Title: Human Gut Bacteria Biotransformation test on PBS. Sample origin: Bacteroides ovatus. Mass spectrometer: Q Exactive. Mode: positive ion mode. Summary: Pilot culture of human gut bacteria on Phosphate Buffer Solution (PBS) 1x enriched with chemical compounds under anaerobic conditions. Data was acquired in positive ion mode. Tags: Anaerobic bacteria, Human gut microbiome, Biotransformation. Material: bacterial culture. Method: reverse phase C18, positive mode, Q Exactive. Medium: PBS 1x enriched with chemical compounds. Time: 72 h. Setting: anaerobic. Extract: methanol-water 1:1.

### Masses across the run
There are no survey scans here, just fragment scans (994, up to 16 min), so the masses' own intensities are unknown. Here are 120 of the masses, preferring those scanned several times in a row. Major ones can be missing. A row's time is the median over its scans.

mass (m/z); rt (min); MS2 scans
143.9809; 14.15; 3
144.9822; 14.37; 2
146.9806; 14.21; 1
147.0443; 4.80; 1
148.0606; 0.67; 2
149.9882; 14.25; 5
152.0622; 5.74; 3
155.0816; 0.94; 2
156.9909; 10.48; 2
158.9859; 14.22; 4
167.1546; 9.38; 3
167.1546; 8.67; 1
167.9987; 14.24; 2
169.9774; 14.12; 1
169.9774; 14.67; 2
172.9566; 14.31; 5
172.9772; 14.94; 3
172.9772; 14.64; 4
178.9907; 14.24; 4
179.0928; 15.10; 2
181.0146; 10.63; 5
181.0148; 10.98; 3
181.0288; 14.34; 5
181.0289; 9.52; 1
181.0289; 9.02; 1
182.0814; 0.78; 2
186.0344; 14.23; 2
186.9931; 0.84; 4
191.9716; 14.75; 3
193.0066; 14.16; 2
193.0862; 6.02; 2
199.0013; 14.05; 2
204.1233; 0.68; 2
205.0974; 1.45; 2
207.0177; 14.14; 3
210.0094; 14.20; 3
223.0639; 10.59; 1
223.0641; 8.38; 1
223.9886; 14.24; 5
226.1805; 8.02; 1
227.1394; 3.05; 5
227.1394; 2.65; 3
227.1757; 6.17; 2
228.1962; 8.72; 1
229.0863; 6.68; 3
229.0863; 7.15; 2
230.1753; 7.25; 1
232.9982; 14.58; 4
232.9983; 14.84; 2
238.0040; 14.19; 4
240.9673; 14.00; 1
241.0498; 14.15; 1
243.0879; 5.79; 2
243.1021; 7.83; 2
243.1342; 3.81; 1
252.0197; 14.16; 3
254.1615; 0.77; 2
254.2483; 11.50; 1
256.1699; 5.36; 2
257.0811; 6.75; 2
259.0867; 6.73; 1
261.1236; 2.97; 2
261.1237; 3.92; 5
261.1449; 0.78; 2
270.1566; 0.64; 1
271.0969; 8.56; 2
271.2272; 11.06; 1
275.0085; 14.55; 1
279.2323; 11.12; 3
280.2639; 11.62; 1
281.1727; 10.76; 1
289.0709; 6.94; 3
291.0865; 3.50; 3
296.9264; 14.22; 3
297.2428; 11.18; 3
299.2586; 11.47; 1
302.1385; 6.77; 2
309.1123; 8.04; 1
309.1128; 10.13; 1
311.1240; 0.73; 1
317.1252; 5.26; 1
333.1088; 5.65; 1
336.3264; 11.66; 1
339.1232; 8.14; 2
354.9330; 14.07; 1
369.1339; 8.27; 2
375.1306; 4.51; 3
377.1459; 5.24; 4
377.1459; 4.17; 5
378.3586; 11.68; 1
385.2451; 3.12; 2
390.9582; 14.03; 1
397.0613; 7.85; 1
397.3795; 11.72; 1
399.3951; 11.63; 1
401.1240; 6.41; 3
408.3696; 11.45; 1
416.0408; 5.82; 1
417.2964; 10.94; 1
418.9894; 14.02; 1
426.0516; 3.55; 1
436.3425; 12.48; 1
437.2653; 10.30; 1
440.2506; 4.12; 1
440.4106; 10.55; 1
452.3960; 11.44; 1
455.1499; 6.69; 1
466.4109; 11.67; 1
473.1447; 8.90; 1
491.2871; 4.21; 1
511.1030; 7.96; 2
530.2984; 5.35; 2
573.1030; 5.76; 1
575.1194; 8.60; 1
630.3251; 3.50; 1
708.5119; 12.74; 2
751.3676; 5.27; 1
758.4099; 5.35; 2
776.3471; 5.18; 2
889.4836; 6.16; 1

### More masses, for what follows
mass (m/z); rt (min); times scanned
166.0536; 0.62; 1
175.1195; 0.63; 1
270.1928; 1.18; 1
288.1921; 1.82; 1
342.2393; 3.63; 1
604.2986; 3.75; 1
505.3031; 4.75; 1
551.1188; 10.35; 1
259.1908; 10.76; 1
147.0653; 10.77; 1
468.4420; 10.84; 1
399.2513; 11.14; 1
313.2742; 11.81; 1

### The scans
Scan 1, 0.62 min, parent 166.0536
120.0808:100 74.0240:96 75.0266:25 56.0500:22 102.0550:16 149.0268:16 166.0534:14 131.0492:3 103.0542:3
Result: Likely Methionine sulfoxide, C[S+]([O-])CCC(N)C(=O)O (C5H11NO3S, [M+H]+). Confidence 0.87. Class: Carboxylic acids and derivatives.
Annotated peaks:
  m/z 56.0500 C3H6N+ loss of C2H6O3S
  m/z 74.0240 C2H4NO2+ loss of C3H8OS
  m/z 102.0550 C4H8NO2+ loss of CH4OS
  m/z 149.0268 C5H9O3S+ loss of NH3
  m/z 166.0534 C5H12NO3S+ precursor
Structure candidates for C5H11NO3S [M+H]+, most likely first:
  Methionine sulfoxide, C[S+]([O-])CCC(N)C(=O)O (87%)
  other (13%)

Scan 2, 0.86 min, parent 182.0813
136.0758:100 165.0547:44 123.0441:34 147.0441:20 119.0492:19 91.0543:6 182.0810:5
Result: [M+H]+ of Tyrosine (C9H11NO3); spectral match. NC(Cc1ccc(O)cc1)C(=O)O. Belongs to Organic acids and derivatives / Carboxylic acids and derivatives.
Annotated peaks:
  m/z 91.0543 C7H7+ loss of C2H5NO3
  m/z 119.0492 C8H7O+ loss of CH5NO2
  m/z 123.0441 C7H7O2+ loss of C2H5NO
  m/z 136.0758 C8H10NO+ loss of CH2O2
  m/z 147.0441 C9H7O2+ loss of H2O + NH3
  m/z 165.0547 C9H9O3+ loss of NH3
  m/z 182.0810 C9H12NO3+ precursor

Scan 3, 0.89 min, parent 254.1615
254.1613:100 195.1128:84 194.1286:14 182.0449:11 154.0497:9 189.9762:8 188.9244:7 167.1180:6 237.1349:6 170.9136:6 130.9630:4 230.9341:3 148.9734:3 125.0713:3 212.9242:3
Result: Tentatively Verpacamide A, NC(N)=NCCCC1NC(=O)C2CCCN2C1=O or a related isomer (C11H19N5O2, [M+H]+). Confidence 0.67. Class: Carboxylic acids and derivatives.
Annotated peaks:
  m/z 167.1180 C9H15N2O+ loss of C2H5N3O
  m/z 194.1286 C10H16N3O+ loss of CH4N2O
  m/z 195.1128 C10H15N2O2+ loss of CH5N3
  m/z 237.1349 C11H17N4O2+ loss of NH3
  m/z 254.1613 C11H20N5O2+ precursor

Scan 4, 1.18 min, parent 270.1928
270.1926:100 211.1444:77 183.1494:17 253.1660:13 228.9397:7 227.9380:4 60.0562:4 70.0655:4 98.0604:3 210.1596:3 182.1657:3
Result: Tentatively cyclo(L-Leu-Arg), CC(C)CC1NC(=O)C(CCCNC(=N)N)NC1=O or a related isomer (C12H23N5O2, [M+H]+). Confidence 0.51.
Annotated peaks:
  m/z 70.0655 C4H8N+
  m/z 98.0604 C5H8NO+ loss of C7H16N4O
  m/z 183.1494 C10H19N2O+ loss of C2H5N3O
  m/z 211.1444 C11H19N2O2+ loss of CH5N3
  m/z 253.1660 C12H21N4O2+ loss of NH3
  m/z 270.1926 C12H24N5O2+ precursor
Structure candidates for C12H23N5O2 [M+H]+, most likely first:
  cyclo(L-Leu-Arg), CC(C)CC1NC(=O)C(CCCNC(=N)N)NC1=O (26%)
  CCC(C)C1NC(=O)C(CCCNC(=N)N)NC1=O (in silico) (8%)
  other (66%)

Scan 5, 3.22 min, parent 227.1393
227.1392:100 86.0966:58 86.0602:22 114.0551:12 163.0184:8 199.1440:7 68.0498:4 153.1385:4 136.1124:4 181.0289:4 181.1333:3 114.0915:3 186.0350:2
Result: Level 2: cyclo(L-Leu-L-4-Hyp) | C11H18N2O3 | [M+H]+ | CC(C)CC1NC(=O)C2CC(O)CN2C1=O A positional isomer or stereoisomer could give the same spectrum.
Annotated peaks:
  m/z 68.0498 C4H6N+ loss of C7H13NO3
  m/z 86.0602 C4H8NO+ loss of C7H11NO2
  m/z 86.0966 C5H12N+ loss of C6H7NO3
  m/z 114.0551 C5H8NO2+ loss of C6H11NO
  m/z 114.0915 C6H12NO+ loss of C5H7NO2
  m/z 136.1124 C9H14N+ loss of C2H5NO3
  m/z 153.1385 C9H17N2+ loss of C2H2O3
  m/z 181.1333 C10H17N2O+ loss of CH2O2
  m/z 199.1440 C10H19N2O2+ loss of CO
  m/z 227.1392 C11H19N2O3+ precursor

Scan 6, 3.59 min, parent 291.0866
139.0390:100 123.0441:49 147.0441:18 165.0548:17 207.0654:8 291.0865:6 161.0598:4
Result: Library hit: epicatechin; C15H14O6; [M+H]+; Oc1cc(O)c2c(c1)OC(c1ccc(O)c(O)c1)C(O)C2. Ambiguous: 3`,4,4`,5,7-Pentahydroxyflavan (Oc1cc(O)c2c(c1)OC(c1ccc(O)c(O)c1)CC2O) fits too.
Annotated peaks:
  m/z 123.0441 C7H7O2+ loss of C8H8O4
  m/z 139.0390 C7H7O3+ loss of C8H8O3
  m/z 147.0441 C9H7O2+ loss of C6H8O4
  m/z 161.0598 C10H9O2+ loss of C5H6O4
  m/z 165.0548 C9H9O3+ loss of C6H6O3
  m/z 207.0654 C11H11O4+ loss of C4H4O2
  m/z 291.0865 C15H15O6+ precursor

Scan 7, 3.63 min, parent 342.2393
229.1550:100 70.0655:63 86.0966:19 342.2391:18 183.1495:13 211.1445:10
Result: [M+H]+, C17H31N3O4, CCC(C)C(N)C(=O)N1CCCC1C(=O)NC(C(=O)O)C(C)CC, diprotin A [level 2] No standard was run, so an isomer is possible. Compound class: Carboxylic acids and derivatives.
Annotated peaks:
  m/z 70.0655 C4H8N+
  m/z 86.0966 C5H12N+
  m/z 183.1495 C10H19N2O+ loss of C7H13NO3
  m/z 211.1445 C11H19N2O2+ loss of C6H13NO2
  m/z 229.1550 C11H21N2O3+ loss of C6H11NO
  m/z 342.2391 C17H32N3O4+ precursor

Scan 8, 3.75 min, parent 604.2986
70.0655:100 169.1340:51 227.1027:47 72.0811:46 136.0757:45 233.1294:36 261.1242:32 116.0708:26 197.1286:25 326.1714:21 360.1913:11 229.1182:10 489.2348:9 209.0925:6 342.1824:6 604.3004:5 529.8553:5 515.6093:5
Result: [M+H]+ of C29H41N5O9; probably beta-casochemotide-1, CC(C)C(NC(=O)C1CCCN1C(=O)C(N)Cc1ccc(O)cc1)C(=O)NC(CCC(=O)O)C(=O)N1CCCC1C(=O)O or a near isomer. Confidence 0.76. Class: Polypeptides.
Annotated peaks:
  m/z 70.0655 C4H8N+
  m/z 72.0811 C4H10N+
  m/z 116.0708 C5H10NO2+
  m/z 136.0757 C8H10NO+
  m/z 169.1340 C9H17N2O+
  m/z 197.1286 C10H17N2O2+
  m/z 209.0925 C10H13N2O3+
  m/z 227.1027 C10H15N2O4+
  m/z 229.1182 C10H17N2O4+
  m/z 233.1294 C13H17N2O2+
  m/z 261.1242 C14H17N2O3+
  m/z 326.1714 C15H24N3O5+
  m/z 360.1913 C19H26N3O4+
  m/z 489.2348 C24H33N4O7+ loss of C5H9NO2
  m/z 604.3004 C29H42N5O9+ precursor

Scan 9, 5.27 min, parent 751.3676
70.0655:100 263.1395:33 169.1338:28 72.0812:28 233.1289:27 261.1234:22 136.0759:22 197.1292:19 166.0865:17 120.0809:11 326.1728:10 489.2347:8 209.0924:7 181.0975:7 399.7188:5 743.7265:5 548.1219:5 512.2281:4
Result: Tentatively CC(C)C(NC(=O)C1CCCN1C(=O)C(N)Cc1ccc(O)cc1)C(=O)NC(CCC(=O)O)C(=O)N1CCCC1C(=O)NC(Cc1ccccc1)C(=O)O or a related isomer (C38H50N6O10, [M+H]+). Confidence 0.63. Class: Carboxylic acids and derivatives.
Annotated peaks:
  m/z 70.0655 C4H8N+
  m/z 72.0812 C4H10N+
  m/z 120.0809 C8H10N+
  m/z 136.0759 C8H10NO+
  m/z 166.0865 C9H12NO2+
  m/z 169.1338 C9H17N2O+
  m/z 181.0975 C9H13N2O2+
  m/z 197.1292 C10H17N2O2+
  m/z 209.0924 C10H13N2O3+
  m/z 233.1289 C13H17N2O2+
  m/z 261.1234 C14H17N2O3+
  m/z 263.1395 C14H19N2O3+
  m/z 489.2347 C24H33N4O7+

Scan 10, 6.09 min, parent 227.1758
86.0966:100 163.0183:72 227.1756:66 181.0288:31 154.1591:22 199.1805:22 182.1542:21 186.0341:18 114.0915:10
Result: Tentatively Cyclo(L-leucyl-leucyl), CC(C)CC1NC(=O)C(CC(C)C)NC1=O or a related isomer (C12H22N2O2, [M+H]+). Confidence 0.55.
Annotated peaks:
  m/z 86.0966 C5H12N+ loss of C7H11NO2
  m/z 114.0915 C6H12NO+ loss of C6H11NO
  m/z 154.1591 C10H20N+ loss of C2H3NO2
  m/z 182.1542 C11H20NO+ loss of CH3NO
  m/z 199.1805 C11H23N2O+ loss of CO
  m/z 227.1756 C12H23N2O2+ precursor

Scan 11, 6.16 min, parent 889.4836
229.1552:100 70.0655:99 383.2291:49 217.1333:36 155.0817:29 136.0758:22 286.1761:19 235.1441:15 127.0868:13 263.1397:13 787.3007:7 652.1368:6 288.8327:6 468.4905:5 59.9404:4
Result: Tentatively CCC(C)C(NC(=O)C1CCCN1C(=O)CNC(=O)C1CCCN1C(=O)C(Cc1ccccc1)NC(=O)C1CCCN1C(=O)C(Cc1ccc(O)cc1)NC(=O)C(N)C(C)C)C(=O)O or a related isomer (C46H64N8O10, [M+H]+). Confidence 0.52. Class: Carboxylic acids and derivatives.
Annotated peaks:
  m/z 70.0655 C4H8N+
  m/z 127.0868 C6H11N2O+
  m/z 136.0758 C8H10NO+
  m/z 155.0817 C7H11N2O2+
  m/z 217.1333 C13H17N2O+
  m/z 229.1552 C11H21N2O3+
  m/z 235.1441 C13H19N2O2+
  m/z 263.1397 C14H19N2O3+
  m/z 286.1761 C13H24N3O4+
Structure candidates for C46H64N8O10 [M+H]+, most likely first:
  CCC(C)C(NC(=O)C1CCCN1C(=O)CNC(=O)C1CCCN1C(=O)C(Cc1ccccc1)NC(=O)C1CCCN1C(=O)C(Cc1ccc(O)cc1)NC(=O)C(N)C(C)C)C(=O)O (23%)
  CCC(C)C(NC(=O)C1CCCN1C(=O)CNC(=O)C1CCCN1C(=O)C(Cc1ccccc1)NC(=O)C1CCCN1C(=O)C(NC(=O)C(N)Cc1ccc(O)cc1)C(C)C)C(=O)O (in silico) (3%)
  other (74%)

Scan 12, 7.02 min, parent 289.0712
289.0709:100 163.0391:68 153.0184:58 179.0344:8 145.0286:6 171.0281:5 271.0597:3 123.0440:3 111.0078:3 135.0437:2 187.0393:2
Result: [M+H]+, C15H12O6, c1(O)cc(O)c2c(c1)OC(c1ccc(O)c(O)c1)CC2=O, Eriodictyol [level 2] Could also be O=C1c2cc(O)cc(O)c2OCC1c1ccc(O)c(O)c1. (Phenylpropanoids and polyketides / Flavonoids).
Annotated peaks:
  m/z 111.0078 C5H3O3+ loss of C10H10O3
  m/z 123.0440 C7H7O2+ loss of C8H6O4
  m/z 135.0437 C8H7O2+ loss of C7H6O4
  m/z 145.0286 C9H5O2+ loss of C6H8O4
  m/z 153.0184 C7H5O4+ loss of C8H8O2
  m/z 163.0391 C9H7O3+ loss of C6H6O3
  m/z 171.0281 C7H7O5+ loss of C8H6O
  m/z 179.0344 C9H7O4+ loss of C6H6O2
  m/z 187.0393 C11H7O3+ loss of C4H6O3
  m/z 271.0597 C15H11O5+ loss of H2O
  m/z 289.0709 C15H13O6+ precursor

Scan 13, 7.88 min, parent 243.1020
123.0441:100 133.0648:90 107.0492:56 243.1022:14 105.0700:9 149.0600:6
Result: Putatively Equol (C15H14O3, [M+H]+): Oc1ccc(C2COc3cc(O)ccc3C2)cc1.
Annotated peaks:
  m/z 105.0700 C8H9+ loss of C7H6O3
  m/z 107.0492 C7H7O+ hydroxybenzyl
  m/z 123.0441 C7H7O2+ loss of C8H8O
  m/z 133.0648 C9H9O+ loss of C6H6O2
  m/z 149.0600 C9H9O2+ loss of C6H6O
  m/z 243.1022 C15H15O3+ precursor

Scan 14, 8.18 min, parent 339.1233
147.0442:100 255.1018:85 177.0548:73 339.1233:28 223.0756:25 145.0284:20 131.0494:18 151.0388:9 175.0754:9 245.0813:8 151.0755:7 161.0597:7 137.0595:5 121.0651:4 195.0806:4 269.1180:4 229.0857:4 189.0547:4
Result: [M+H]+, C20H18O5, COc1cc(C=CC(=O)CC(=O)C=Cc2ccc(O)cc2)ccc1O, Demethoxycurcumin [level 2]. Compound class: Phenylpropanoids and polyketides / Diarylheptanoids.
Annotated peaks:
  m/z 121.0651 C8H9O+
  m/z 131.0494 C9H7O+
  m/z 137.0595 C8H9O2+
  m/z 145.0284 C9H5O2+ loss of C11H14O3
  m/z 147.0442 C9H7O2+ coumaroyl acylium
  m/z 151.0388 C8H7O3+ loss of C12H12O2
  m/z 151.0755 C9H11O2+ loss of C11H8O3
  m/z 161.0597 C10H9O2+ loss of C10H10O3
  m/z 175.0754 C11H11O2+ loss of C9H8O3
  m/z 177.0548 C10H9O3+ feruloyl acylium
  m/z 189.0547 C11H9O3+ loss of C9H10O2
  m/z 195.0806 C14H11O+ loss of C6H8O4
  m/z 223.0756 C15H11O2+ loss of C5H8O3
  m/z 229.0857 C14H13O3+ loss of C6H6O2
  m/z 255.1018 C16H15O3+ loss of C4H4O2
  m/z 269.1180 C17H17O3+ loss of C3H2O2
  m/z 339.1233 C20H19O5+ precursor

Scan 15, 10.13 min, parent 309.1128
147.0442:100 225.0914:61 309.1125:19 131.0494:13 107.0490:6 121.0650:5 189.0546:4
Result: Bisdemethoxycurcumin, C19H16O4, [M+H]+, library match (level 2). SMILES O=C(C=Cc1ccc(O)cc1)CC(=O)C=Cc1ccc(O)cc1 Could also be 5-hydroxy-1,7-bis(4-hydroxyphenyl)hepta-1,4,6-trien-3-one (O=C(C=Cc1ccc(O)cc1)C=C(O)C=Cc1ccc(O)cc1).
Annotated peaks:
  m/z 107.0490 C7H7O+
  m/z 121.0650 C8H9O+ loss of C11H8O3
  m/z 131.0494 C9H7O+ loss of C10H10O3
  m/z 147.0442 C9H7O2+ loss of C10H10O2
  m/z 189.0546 C11H9O3+ loss of C8H8O
  m/z 225.0914 C15H13O2+ loss of C4H4O2
  m/z 309.1125 C19H17O4+ precursor

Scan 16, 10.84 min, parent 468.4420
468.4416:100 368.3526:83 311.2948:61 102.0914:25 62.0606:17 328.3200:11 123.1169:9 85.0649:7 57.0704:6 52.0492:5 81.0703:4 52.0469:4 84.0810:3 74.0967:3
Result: [M+H]+ of C29H57NO3; probably CCCCCCCCCCCCCCCCCC(=O)OCCN1C(C)(C)CC(O)CC1(C)C or a near isomer. Confidence 0.72. Class: Fatty Acyls.
Annotated peaks:
  m/z 57.0704 C4H9+
  m/z 62.0606 C2H8NO+
  m/z 81.0703 C6H9+
  m/z 85.0649 C5H9O+
  m/z 102.0914 C5H12NO+
  m/z 123.1169 C9H15+
  m/z 311.2948 C20H39O2+ loss of C9H19NO
  m/z 368.3526 C23H46NO2+ loss of C6H12O
  m/z 468.4416 C29H58NO3+ precursor

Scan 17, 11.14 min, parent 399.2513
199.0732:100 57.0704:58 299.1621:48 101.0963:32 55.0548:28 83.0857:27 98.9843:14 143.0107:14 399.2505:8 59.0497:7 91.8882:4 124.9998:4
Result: [M+H]+ of C18H39O7P: Tri(butoxyethyl)phosphate, CCCCOCCOP(=O)(OCCOCCCC)OCCOCCCC. Confidence 0.97.
Annotated peaks:
  m/z 55.0548 C4H7+
  m/z 57.0704 C4H9+
  m/z 59.0497 C3H7O+
  m/z 83.0857 C6H11+
  m/z 98.9843 H4O4P+
  m/z 101.0963 C6H13O+
  m/z 143.0107 C2H8O5P+
  m/z 199.0732 C6H16O5P+
  m/z 299.1621 C12H28O6P+ loss of C6H12O
  m/z 399.2505 C18H40O7P+ precursor
Structure candidates for C18H39O7P [M+H]+, most likely first:
  Tri(butoxyethyl)phosphate, CCCCOCCOP(=O)(OCCOCCCC)OCCOCCCC (97%)
  other (3%)

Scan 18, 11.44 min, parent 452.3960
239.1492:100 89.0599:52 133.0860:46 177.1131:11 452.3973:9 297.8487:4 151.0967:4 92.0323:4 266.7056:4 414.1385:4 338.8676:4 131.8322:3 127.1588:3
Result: [M+NH4]+ of C24H50O6; probably CCCCCCCCCCCCCCOCCOCCOCCOCCOCCO or a near isomer. Confidence 0.73. Class: Organooxygen compounds.
Annotated peaks:
  m/z 239.1492 C10H23O6+
  m/z 452.3973 C24H54NO6+ precursor

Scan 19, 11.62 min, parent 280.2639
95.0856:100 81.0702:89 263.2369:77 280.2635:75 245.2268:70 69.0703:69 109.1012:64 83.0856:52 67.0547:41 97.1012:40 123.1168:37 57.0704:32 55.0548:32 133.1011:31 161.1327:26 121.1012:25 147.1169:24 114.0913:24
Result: A weak lead: FA 18:2 amide, C18H33NO, [M+H]+. Confidence 0.66.
Annotated peaks:
  m/z 55.0548 C4H7+
  m/z 57.0704 C4H9+
  m/z 67.0547 C5H7+
  m/z 69.0703 C5H9+
  m/z 81.0702 C6H9+ loss of C12H25NO
  m/z 83.0856 C6H11+ loss of C12H23NO
  m/z 95.0856 C7H11+ loss of C11H23NO
  m/z 97.1012 C7H13+ loss of C11H21NO
  m/z 109.1012 C8H13+ loss of C10H21NO
  m/z 114.0913 C6H12NO+ loss of C12H22
  m/z 121.1012 C9H13+ loss of C9H21NO
  m/z 123.1168 C9H15+ loss of C9H19NO
  m/z 133.1011 C10H13+
  m/z 147.1169 C11H15+
  m/z 245.2268 C18H29+ loss of H2O + NH3
  m/z 263.2369 C18H31O+ loss of NH3
  m/z 280.2635 C18H34NO+ precursor

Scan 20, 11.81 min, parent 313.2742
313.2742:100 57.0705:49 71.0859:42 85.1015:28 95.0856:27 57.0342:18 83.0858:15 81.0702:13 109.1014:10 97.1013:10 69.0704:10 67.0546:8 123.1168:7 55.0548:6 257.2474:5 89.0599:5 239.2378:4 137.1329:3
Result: Probably MG 16:0, C19H38O4, as [M+H-H2O]+. Confidence 0.84.
Annotated peaks:
  m/z 55.0548 C4H7+
  m/z 57.0342 C3H5O+
  m/z 57.0705 C4H9+
  m/z 67.0546 C5H7+
  m/z 69.0704 C5H9+
  m/z 71.0859 C5H11+
  m/z 81.0702 C6H9+
  m/z 83.0858 C6H11+
  m/z 85.1015 C6H13+
  m/z 95.0856 C7H11+
  m/z 97.1013 C7H13+
  m/z 109.1014 C8H13+
  m/z 123.1168 C9H15+ loss of C10H22O3
  m/z 137.1329 C10H17+ loss of C9H20O3
  m/z 239.2378 C16H31O+ loss of C3H6O2
  m/z 257.2474 C16H33O2+ loss of C3H4O
  m/z 313.2742 C19H37O3+ precursor

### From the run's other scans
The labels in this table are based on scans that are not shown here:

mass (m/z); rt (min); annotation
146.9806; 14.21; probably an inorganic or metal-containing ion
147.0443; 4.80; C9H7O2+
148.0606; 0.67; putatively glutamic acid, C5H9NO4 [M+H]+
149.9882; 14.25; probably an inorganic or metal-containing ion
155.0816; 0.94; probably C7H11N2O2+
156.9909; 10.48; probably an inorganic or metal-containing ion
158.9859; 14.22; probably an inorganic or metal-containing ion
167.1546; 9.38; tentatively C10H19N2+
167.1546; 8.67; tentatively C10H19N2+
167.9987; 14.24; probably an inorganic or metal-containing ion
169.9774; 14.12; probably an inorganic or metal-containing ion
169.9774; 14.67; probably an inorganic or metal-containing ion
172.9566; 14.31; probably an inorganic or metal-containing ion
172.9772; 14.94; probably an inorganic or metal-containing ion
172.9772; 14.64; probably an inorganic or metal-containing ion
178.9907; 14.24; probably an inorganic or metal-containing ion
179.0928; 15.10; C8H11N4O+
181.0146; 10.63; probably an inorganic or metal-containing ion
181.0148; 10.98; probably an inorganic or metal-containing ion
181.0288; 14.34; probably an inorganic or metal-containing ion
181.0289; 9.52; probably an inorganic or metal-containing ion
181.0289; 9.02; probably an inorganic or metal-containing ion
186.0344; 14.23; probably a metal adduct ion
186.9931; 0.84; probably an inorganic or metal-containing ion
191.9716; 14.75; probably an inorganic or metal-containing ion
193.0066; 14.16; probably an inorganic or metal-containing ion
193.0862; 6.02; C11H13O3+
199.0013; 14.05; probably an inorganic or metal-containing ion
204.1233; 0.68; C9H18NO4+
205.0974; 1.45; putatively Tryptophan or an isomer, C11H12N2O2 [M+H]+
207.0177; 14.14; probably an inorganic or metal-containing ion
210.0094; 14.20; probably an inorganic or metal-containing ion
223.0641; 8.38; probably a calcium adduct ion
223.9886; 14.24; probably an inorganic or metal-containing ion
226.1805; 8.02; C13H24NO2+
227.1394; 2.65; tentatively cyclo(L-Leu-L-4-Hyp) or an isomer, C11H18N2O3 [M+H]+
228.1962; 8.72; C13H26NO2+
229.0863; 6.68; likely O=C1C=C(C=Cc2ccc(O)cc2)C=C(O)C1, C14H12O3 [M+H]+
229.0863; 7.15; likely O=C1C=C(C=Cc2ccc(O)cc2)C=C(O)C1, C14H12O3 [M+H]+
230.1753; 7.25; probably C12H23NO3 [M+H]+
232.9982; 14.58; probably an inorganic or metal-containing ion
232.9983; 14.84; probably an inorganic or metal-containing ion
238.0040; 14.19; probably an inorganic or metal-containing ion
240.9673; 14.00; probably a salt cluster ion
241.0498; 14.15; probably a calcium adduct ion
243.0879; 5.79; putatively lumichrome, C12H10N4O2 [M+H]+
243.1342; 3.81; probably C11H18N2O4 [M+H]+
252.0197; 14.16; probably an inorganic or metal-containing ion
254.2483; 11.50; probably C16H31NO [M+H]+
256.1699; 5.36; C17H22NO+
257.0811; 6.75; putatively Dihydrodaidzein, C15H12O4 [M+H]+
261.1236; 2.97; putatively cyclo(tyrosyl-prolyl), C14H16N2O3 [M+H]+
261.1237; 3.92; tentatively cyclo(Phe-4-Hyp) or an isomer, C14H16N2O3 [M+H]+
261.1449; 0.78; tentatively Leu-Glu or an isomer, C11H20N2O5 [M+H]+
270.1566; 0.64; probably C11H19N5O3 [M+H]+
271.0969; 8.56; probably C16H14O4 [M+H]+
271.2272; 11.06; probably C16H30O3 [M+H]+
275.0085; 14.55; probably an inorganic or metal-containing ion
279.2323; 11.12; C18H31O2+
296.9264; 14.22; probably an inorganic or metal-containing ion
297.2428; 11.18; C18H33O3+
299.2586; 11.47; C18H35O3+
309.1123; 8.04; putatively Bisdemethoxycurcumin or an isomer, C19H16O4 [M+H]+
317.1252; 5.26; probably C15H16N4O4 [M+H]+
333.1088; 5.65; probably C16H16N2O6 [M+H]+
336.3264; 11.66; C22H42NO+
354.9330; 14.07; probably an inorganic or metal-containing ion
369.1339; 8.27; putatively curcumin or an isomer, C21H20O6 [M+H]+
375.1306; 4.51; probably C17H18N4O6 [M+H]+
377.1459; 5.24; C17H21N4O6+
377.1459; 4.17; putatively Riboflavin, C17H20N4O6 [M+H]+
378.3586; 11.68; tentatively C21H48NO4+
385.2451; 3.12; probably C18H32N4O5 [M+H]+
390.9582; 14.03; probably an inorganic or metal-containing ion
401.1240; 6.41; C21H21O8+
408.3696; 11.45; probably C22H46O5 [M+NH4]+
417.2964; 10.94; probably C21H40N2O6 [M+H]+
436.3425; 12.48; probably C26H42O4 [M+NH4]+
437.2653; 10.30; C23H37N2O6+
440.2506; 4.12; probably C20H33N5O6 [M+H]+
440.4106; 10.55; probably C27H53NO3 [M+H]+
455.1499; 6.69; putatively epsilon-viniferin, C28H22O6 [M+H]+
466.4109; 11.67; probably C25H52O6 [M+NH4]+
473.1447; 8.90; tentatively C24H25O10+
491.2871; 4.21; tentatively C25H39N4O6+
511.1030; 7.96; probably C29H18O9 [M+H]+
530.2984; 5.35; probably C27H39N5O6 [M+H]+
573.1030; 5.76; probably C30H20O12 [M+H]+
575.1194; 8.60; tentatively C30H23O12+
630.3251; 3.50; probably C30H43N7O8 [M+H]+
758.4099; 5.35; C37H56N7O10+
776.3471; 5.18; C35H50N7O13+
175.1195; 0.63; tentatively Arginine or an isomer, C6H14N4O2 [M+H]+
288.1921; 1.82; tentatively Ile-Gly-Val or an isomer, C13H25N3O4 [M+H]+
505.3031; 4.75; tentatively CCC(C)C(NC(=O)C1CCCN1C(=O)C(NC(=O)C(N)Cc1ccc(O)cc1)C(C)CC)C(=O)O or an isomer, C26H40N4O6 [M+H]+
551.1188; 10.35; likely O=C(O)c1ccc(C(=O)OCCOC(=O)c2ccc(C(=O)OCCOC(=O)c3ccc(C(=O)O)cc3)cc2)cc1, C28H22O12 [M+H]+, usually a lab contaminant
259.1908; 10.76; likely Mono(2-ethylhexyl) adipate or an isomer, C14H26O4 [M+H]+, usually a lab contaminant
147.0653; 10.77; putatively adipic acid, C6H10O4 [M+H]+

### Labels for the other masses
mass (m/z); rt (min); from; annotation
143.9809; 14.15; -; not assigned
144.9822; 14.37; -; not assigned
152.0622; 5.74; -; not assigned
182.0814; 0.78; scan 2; putatively Tyrosine, C9H11NO3 [M+H]+
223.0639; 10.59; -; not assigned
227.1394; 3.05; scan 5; putatively cyclo(L-Leu-L-4-Hyp) or an isomer, C11H18N2O3 [M+H]+
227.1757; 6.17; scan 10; tentatively Cyclo(L-leucyl-leucyl) or an isomer, C12H22N2O2 [M+H]+
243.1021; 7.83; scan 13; putatively Equol, C15H14O3 [M+H]+
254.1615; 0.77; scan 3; tentatively Verpacamide A or an isomer, C11H19N5O2 [M+H]+
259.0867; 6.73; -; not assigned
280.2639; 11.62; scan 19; tentatively FA 18:2 amide, C18H33NO [M+H]+
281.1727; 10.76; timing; probably [M+Na]+ of the molecule that gives 259.1908 (likely Mono(2-ethylhexyl) adipate or an isomer), usually a lab contaminant
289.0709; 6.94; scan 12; putatively Eriodictyol or an isomer, C15H12O6 [M+H]+
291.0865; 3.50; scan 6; putatively epicatechin or an isomer, C15H14O6 [M+H]+
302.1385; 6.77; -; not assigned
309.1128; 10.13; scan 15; putatively Bisdemethoxycurcumin or an isomer, C19H16O4 [M+H]+
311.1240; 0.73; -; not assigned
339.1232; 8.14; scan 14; putatively Demethoxycurcumin, C20H18O5 [M+H]+
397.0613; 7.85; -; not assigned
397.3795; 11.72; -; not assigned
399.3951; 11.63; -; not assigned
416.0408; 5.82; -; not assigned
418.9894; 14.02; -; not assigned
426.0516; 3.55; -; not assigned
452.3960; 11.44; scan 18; likely CCCCCCCCCCCCCCOCCOCCOCCOCCOCCO or an isomer, C24H50O6 [M+NH4]+, usually a lab contaminant
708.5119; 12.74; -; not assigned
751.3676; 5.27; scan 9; tentatively CC(C)C(NC(=O)C1CCCN1C(=O)C(N)Cc1ccc(O)cc1)C(=O)NC(CCC(=O)O)C(=O)N1CCCC1C(=O)NC(Cc1ccccc1)C(=O)O or an isomer, C38H50N6O10 [M+H]+
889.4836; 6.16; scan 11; tentatively CCC(C)C(NC(=O)C1CCCN1C(=O)CNC(=O)C1CCCN1C(=O)C(Cc1ccccc1)NC(=O)C1CCCN1C(=O)C(Cc1ccc(O)cc1)NC(=O)C(N)C(C)C)C(=O)O or an isomer, C46H64N8O10 [M+H]+
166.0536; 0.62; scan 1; likely Methionine sulfoxide, C5H11NO3S [M+H]+
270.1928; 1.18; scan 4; tentatively cyclo(L-Leu-Arg) or an isomer, C12H23N5O2 [M+H]+
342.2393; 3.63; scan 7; putatively diprotin A or an isomer, C17H31N3O4 [M+H]+
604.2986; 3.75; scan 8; likely beta-casochemotide-1 or an isomer, C29H41N5O9 [M+H]+
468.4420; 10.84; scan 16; likely CCCCCCCCCCCCCCCCCC(=O)OCCN1C(C)(C)CC(O)CC1(C)C or an isomer, C29H57NO3 [M+H]+, usually a lab contaminant
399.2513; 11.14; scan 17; Tri(butoxyethyl)phosphate, C18H39O7P [M+H]+, usually a lab contaminant
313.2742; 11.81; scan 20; likely MG 16:0, C19H38O4 [M+H-H2O]+

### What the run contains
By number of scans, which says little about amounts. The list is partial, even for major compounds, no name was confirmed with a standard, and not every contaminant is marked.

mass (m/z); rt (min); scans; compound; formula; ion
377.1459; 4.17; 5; putatively Riboflavin; C17H20N4O6; [M+H]+
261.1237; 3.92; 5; tentatively cyclo(Phe-4-Hyp) or an isomer; C14H16N2O3; [M+H]+
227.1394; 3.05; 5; putatively cyclo(L-Leu-L-4-Hyp) or an isomer; C11H18N2O3; [M+H]+
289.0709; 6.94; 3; putatively Eriodictyol or an isomer; C15H12O6; [M+H]+
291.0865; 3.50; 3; putatively epicatechin or an isomer; C15H14O6; [M+H]+
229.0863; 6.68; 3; likely O=C1C=C(C=Cc2ccc(O)cc2)C=C(O)C1; C14H12O3; [M+H]+
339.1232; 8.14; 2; putatively Demethoxycurcumin; C20H18O5; [M+H]+
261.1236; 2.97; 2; putatively cyclo(tyrosyl-prolyl); C14H16N2O3; [M+H]+
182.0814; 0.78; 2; putatively Tyrosine; C9H11NO3; [M+H]+
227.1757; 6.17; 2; tentatively Cyclo(L-leucyl-leucyl) or an isomer; C12H22N2O2; [M+H]+
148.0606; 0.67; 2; putatively glutamic acid; C5H9NO4; [M+H]+
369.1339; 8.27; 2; putatively curcumin or an isomer; C21H20O6; [M+H]+
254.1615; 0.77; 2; tentatively Verpacamide A or an isomer; C11H19N5O2; [M+H]+
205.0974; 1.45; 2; putatively Tryptophan or an isomer; C11H12N2O2; [M+H]+
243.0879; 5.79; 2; putatively lumichrome; C12H10N4O2; [M+H]+
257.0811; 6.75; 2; putatively Dihydrodaidzein; C15H12O4; [M+H]+
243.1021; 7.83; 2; putatively Equol; C15H14O3; [M+H]+
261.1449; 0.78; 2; tentatively Leu-Glu or an isomer; C11H20N2O5; [M+H]+
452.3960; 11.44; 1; likely CCCCCCCCCCCCCCOCCOCCOCCOCCOCCO or an isomer, usually a lab contaminant; C24H50O6; [M+NH4]+
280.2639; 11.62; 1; tentatively FA 18:2 amide; C18H33NO; [M+H]+
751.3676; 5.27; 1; tentatively CC(C)C(NC(=O)C1CCCN1C(=O)C(N)Cc1ccc(O)cc1)C(=O)NC(CCC(=O)O)C(=O)N1CCCC1C(=O)NC(Cc1ccccc1)C(=O)O or an isomer; C38H50N6O10; [M+H]+
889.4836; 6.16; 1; tentatively CCC(C)C(NC(=O)C1CCCN1C(=O)CNC(=O)C1CCCN1C(=O)C(Cc1ccccc1)NC(=O)C1CCCN1C(=O)C(Cc1ccc(O)cc1)NC(=O)C(N)C(C)C)C(=O)O or an isomer; C46H64N8O10; [M+H]+
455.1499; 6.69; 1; putatively epsilon-viniferin; C28H22O6; [M+H]+
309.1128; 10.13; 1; putatively Bisdemethoxycurcumin or an isomer; C19H16O4; [M+H]+
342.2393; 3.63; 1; putatively diprotin A or an isomer; C17H31N3O4; [M+H]+
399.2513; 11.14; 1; Tri(butoxyethyl)phosphate, usually a lab contaminant; C18H39O7P; [M+H]+
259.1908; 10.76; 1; likely Mono(2-ethylhexyl) adipate or an isomer, usually a lab contaminant; C14H26O4; [M+H]+
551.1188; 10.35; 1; likely O=C(O)c1ccc(C(=O)OCCOC(=O)c2ccc(C(=O)OCCOC(=O)c3ccc(C(=O)O)cc3)cc2)cc1, usually a lab contaminant; C28H22O12; [M+H]+
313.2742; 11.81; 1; likely MG 16:0; C19H38O4; [M+H-H2O]+
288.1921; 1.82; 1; tentatively Ile-Gly-Val or an isomer; C13H25N3O4; [M+H]+
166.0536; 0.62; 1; likely Methionine sulfoxide; C5H11NO3S; [M+H]+
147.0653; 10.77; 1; putatively adipic acid; C6H10O4; [M+H]+
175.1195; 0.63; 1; tentatively Arginine or an isomer; C6H14N4O2; [M+H]+
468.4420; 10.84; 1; likely CCCCCCCCCCCCCCCCCC(=O)OCCN1C(C)(C)CC(O)CC1(C)C or an isomer, usually a lab contaminant; C29H57NO3; [M+H]+
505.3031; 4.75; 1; tentatively CCC(C)C(NC(=O)C1CCCN1C(=O)C(NC(=O)C(N)Cc1ccc(O)cc1)C(C)CC)C(=O)O or an isomer; C26H40N4O6; [M+H]+
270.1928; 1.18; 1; tentatively cyclo(L-Leu-Arg) or an isomer; C12H23N5O2; [M+H]+
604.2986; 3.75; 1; likely beta-casochemotide-1 or an isomer; C29H41N5O9; [M+H]+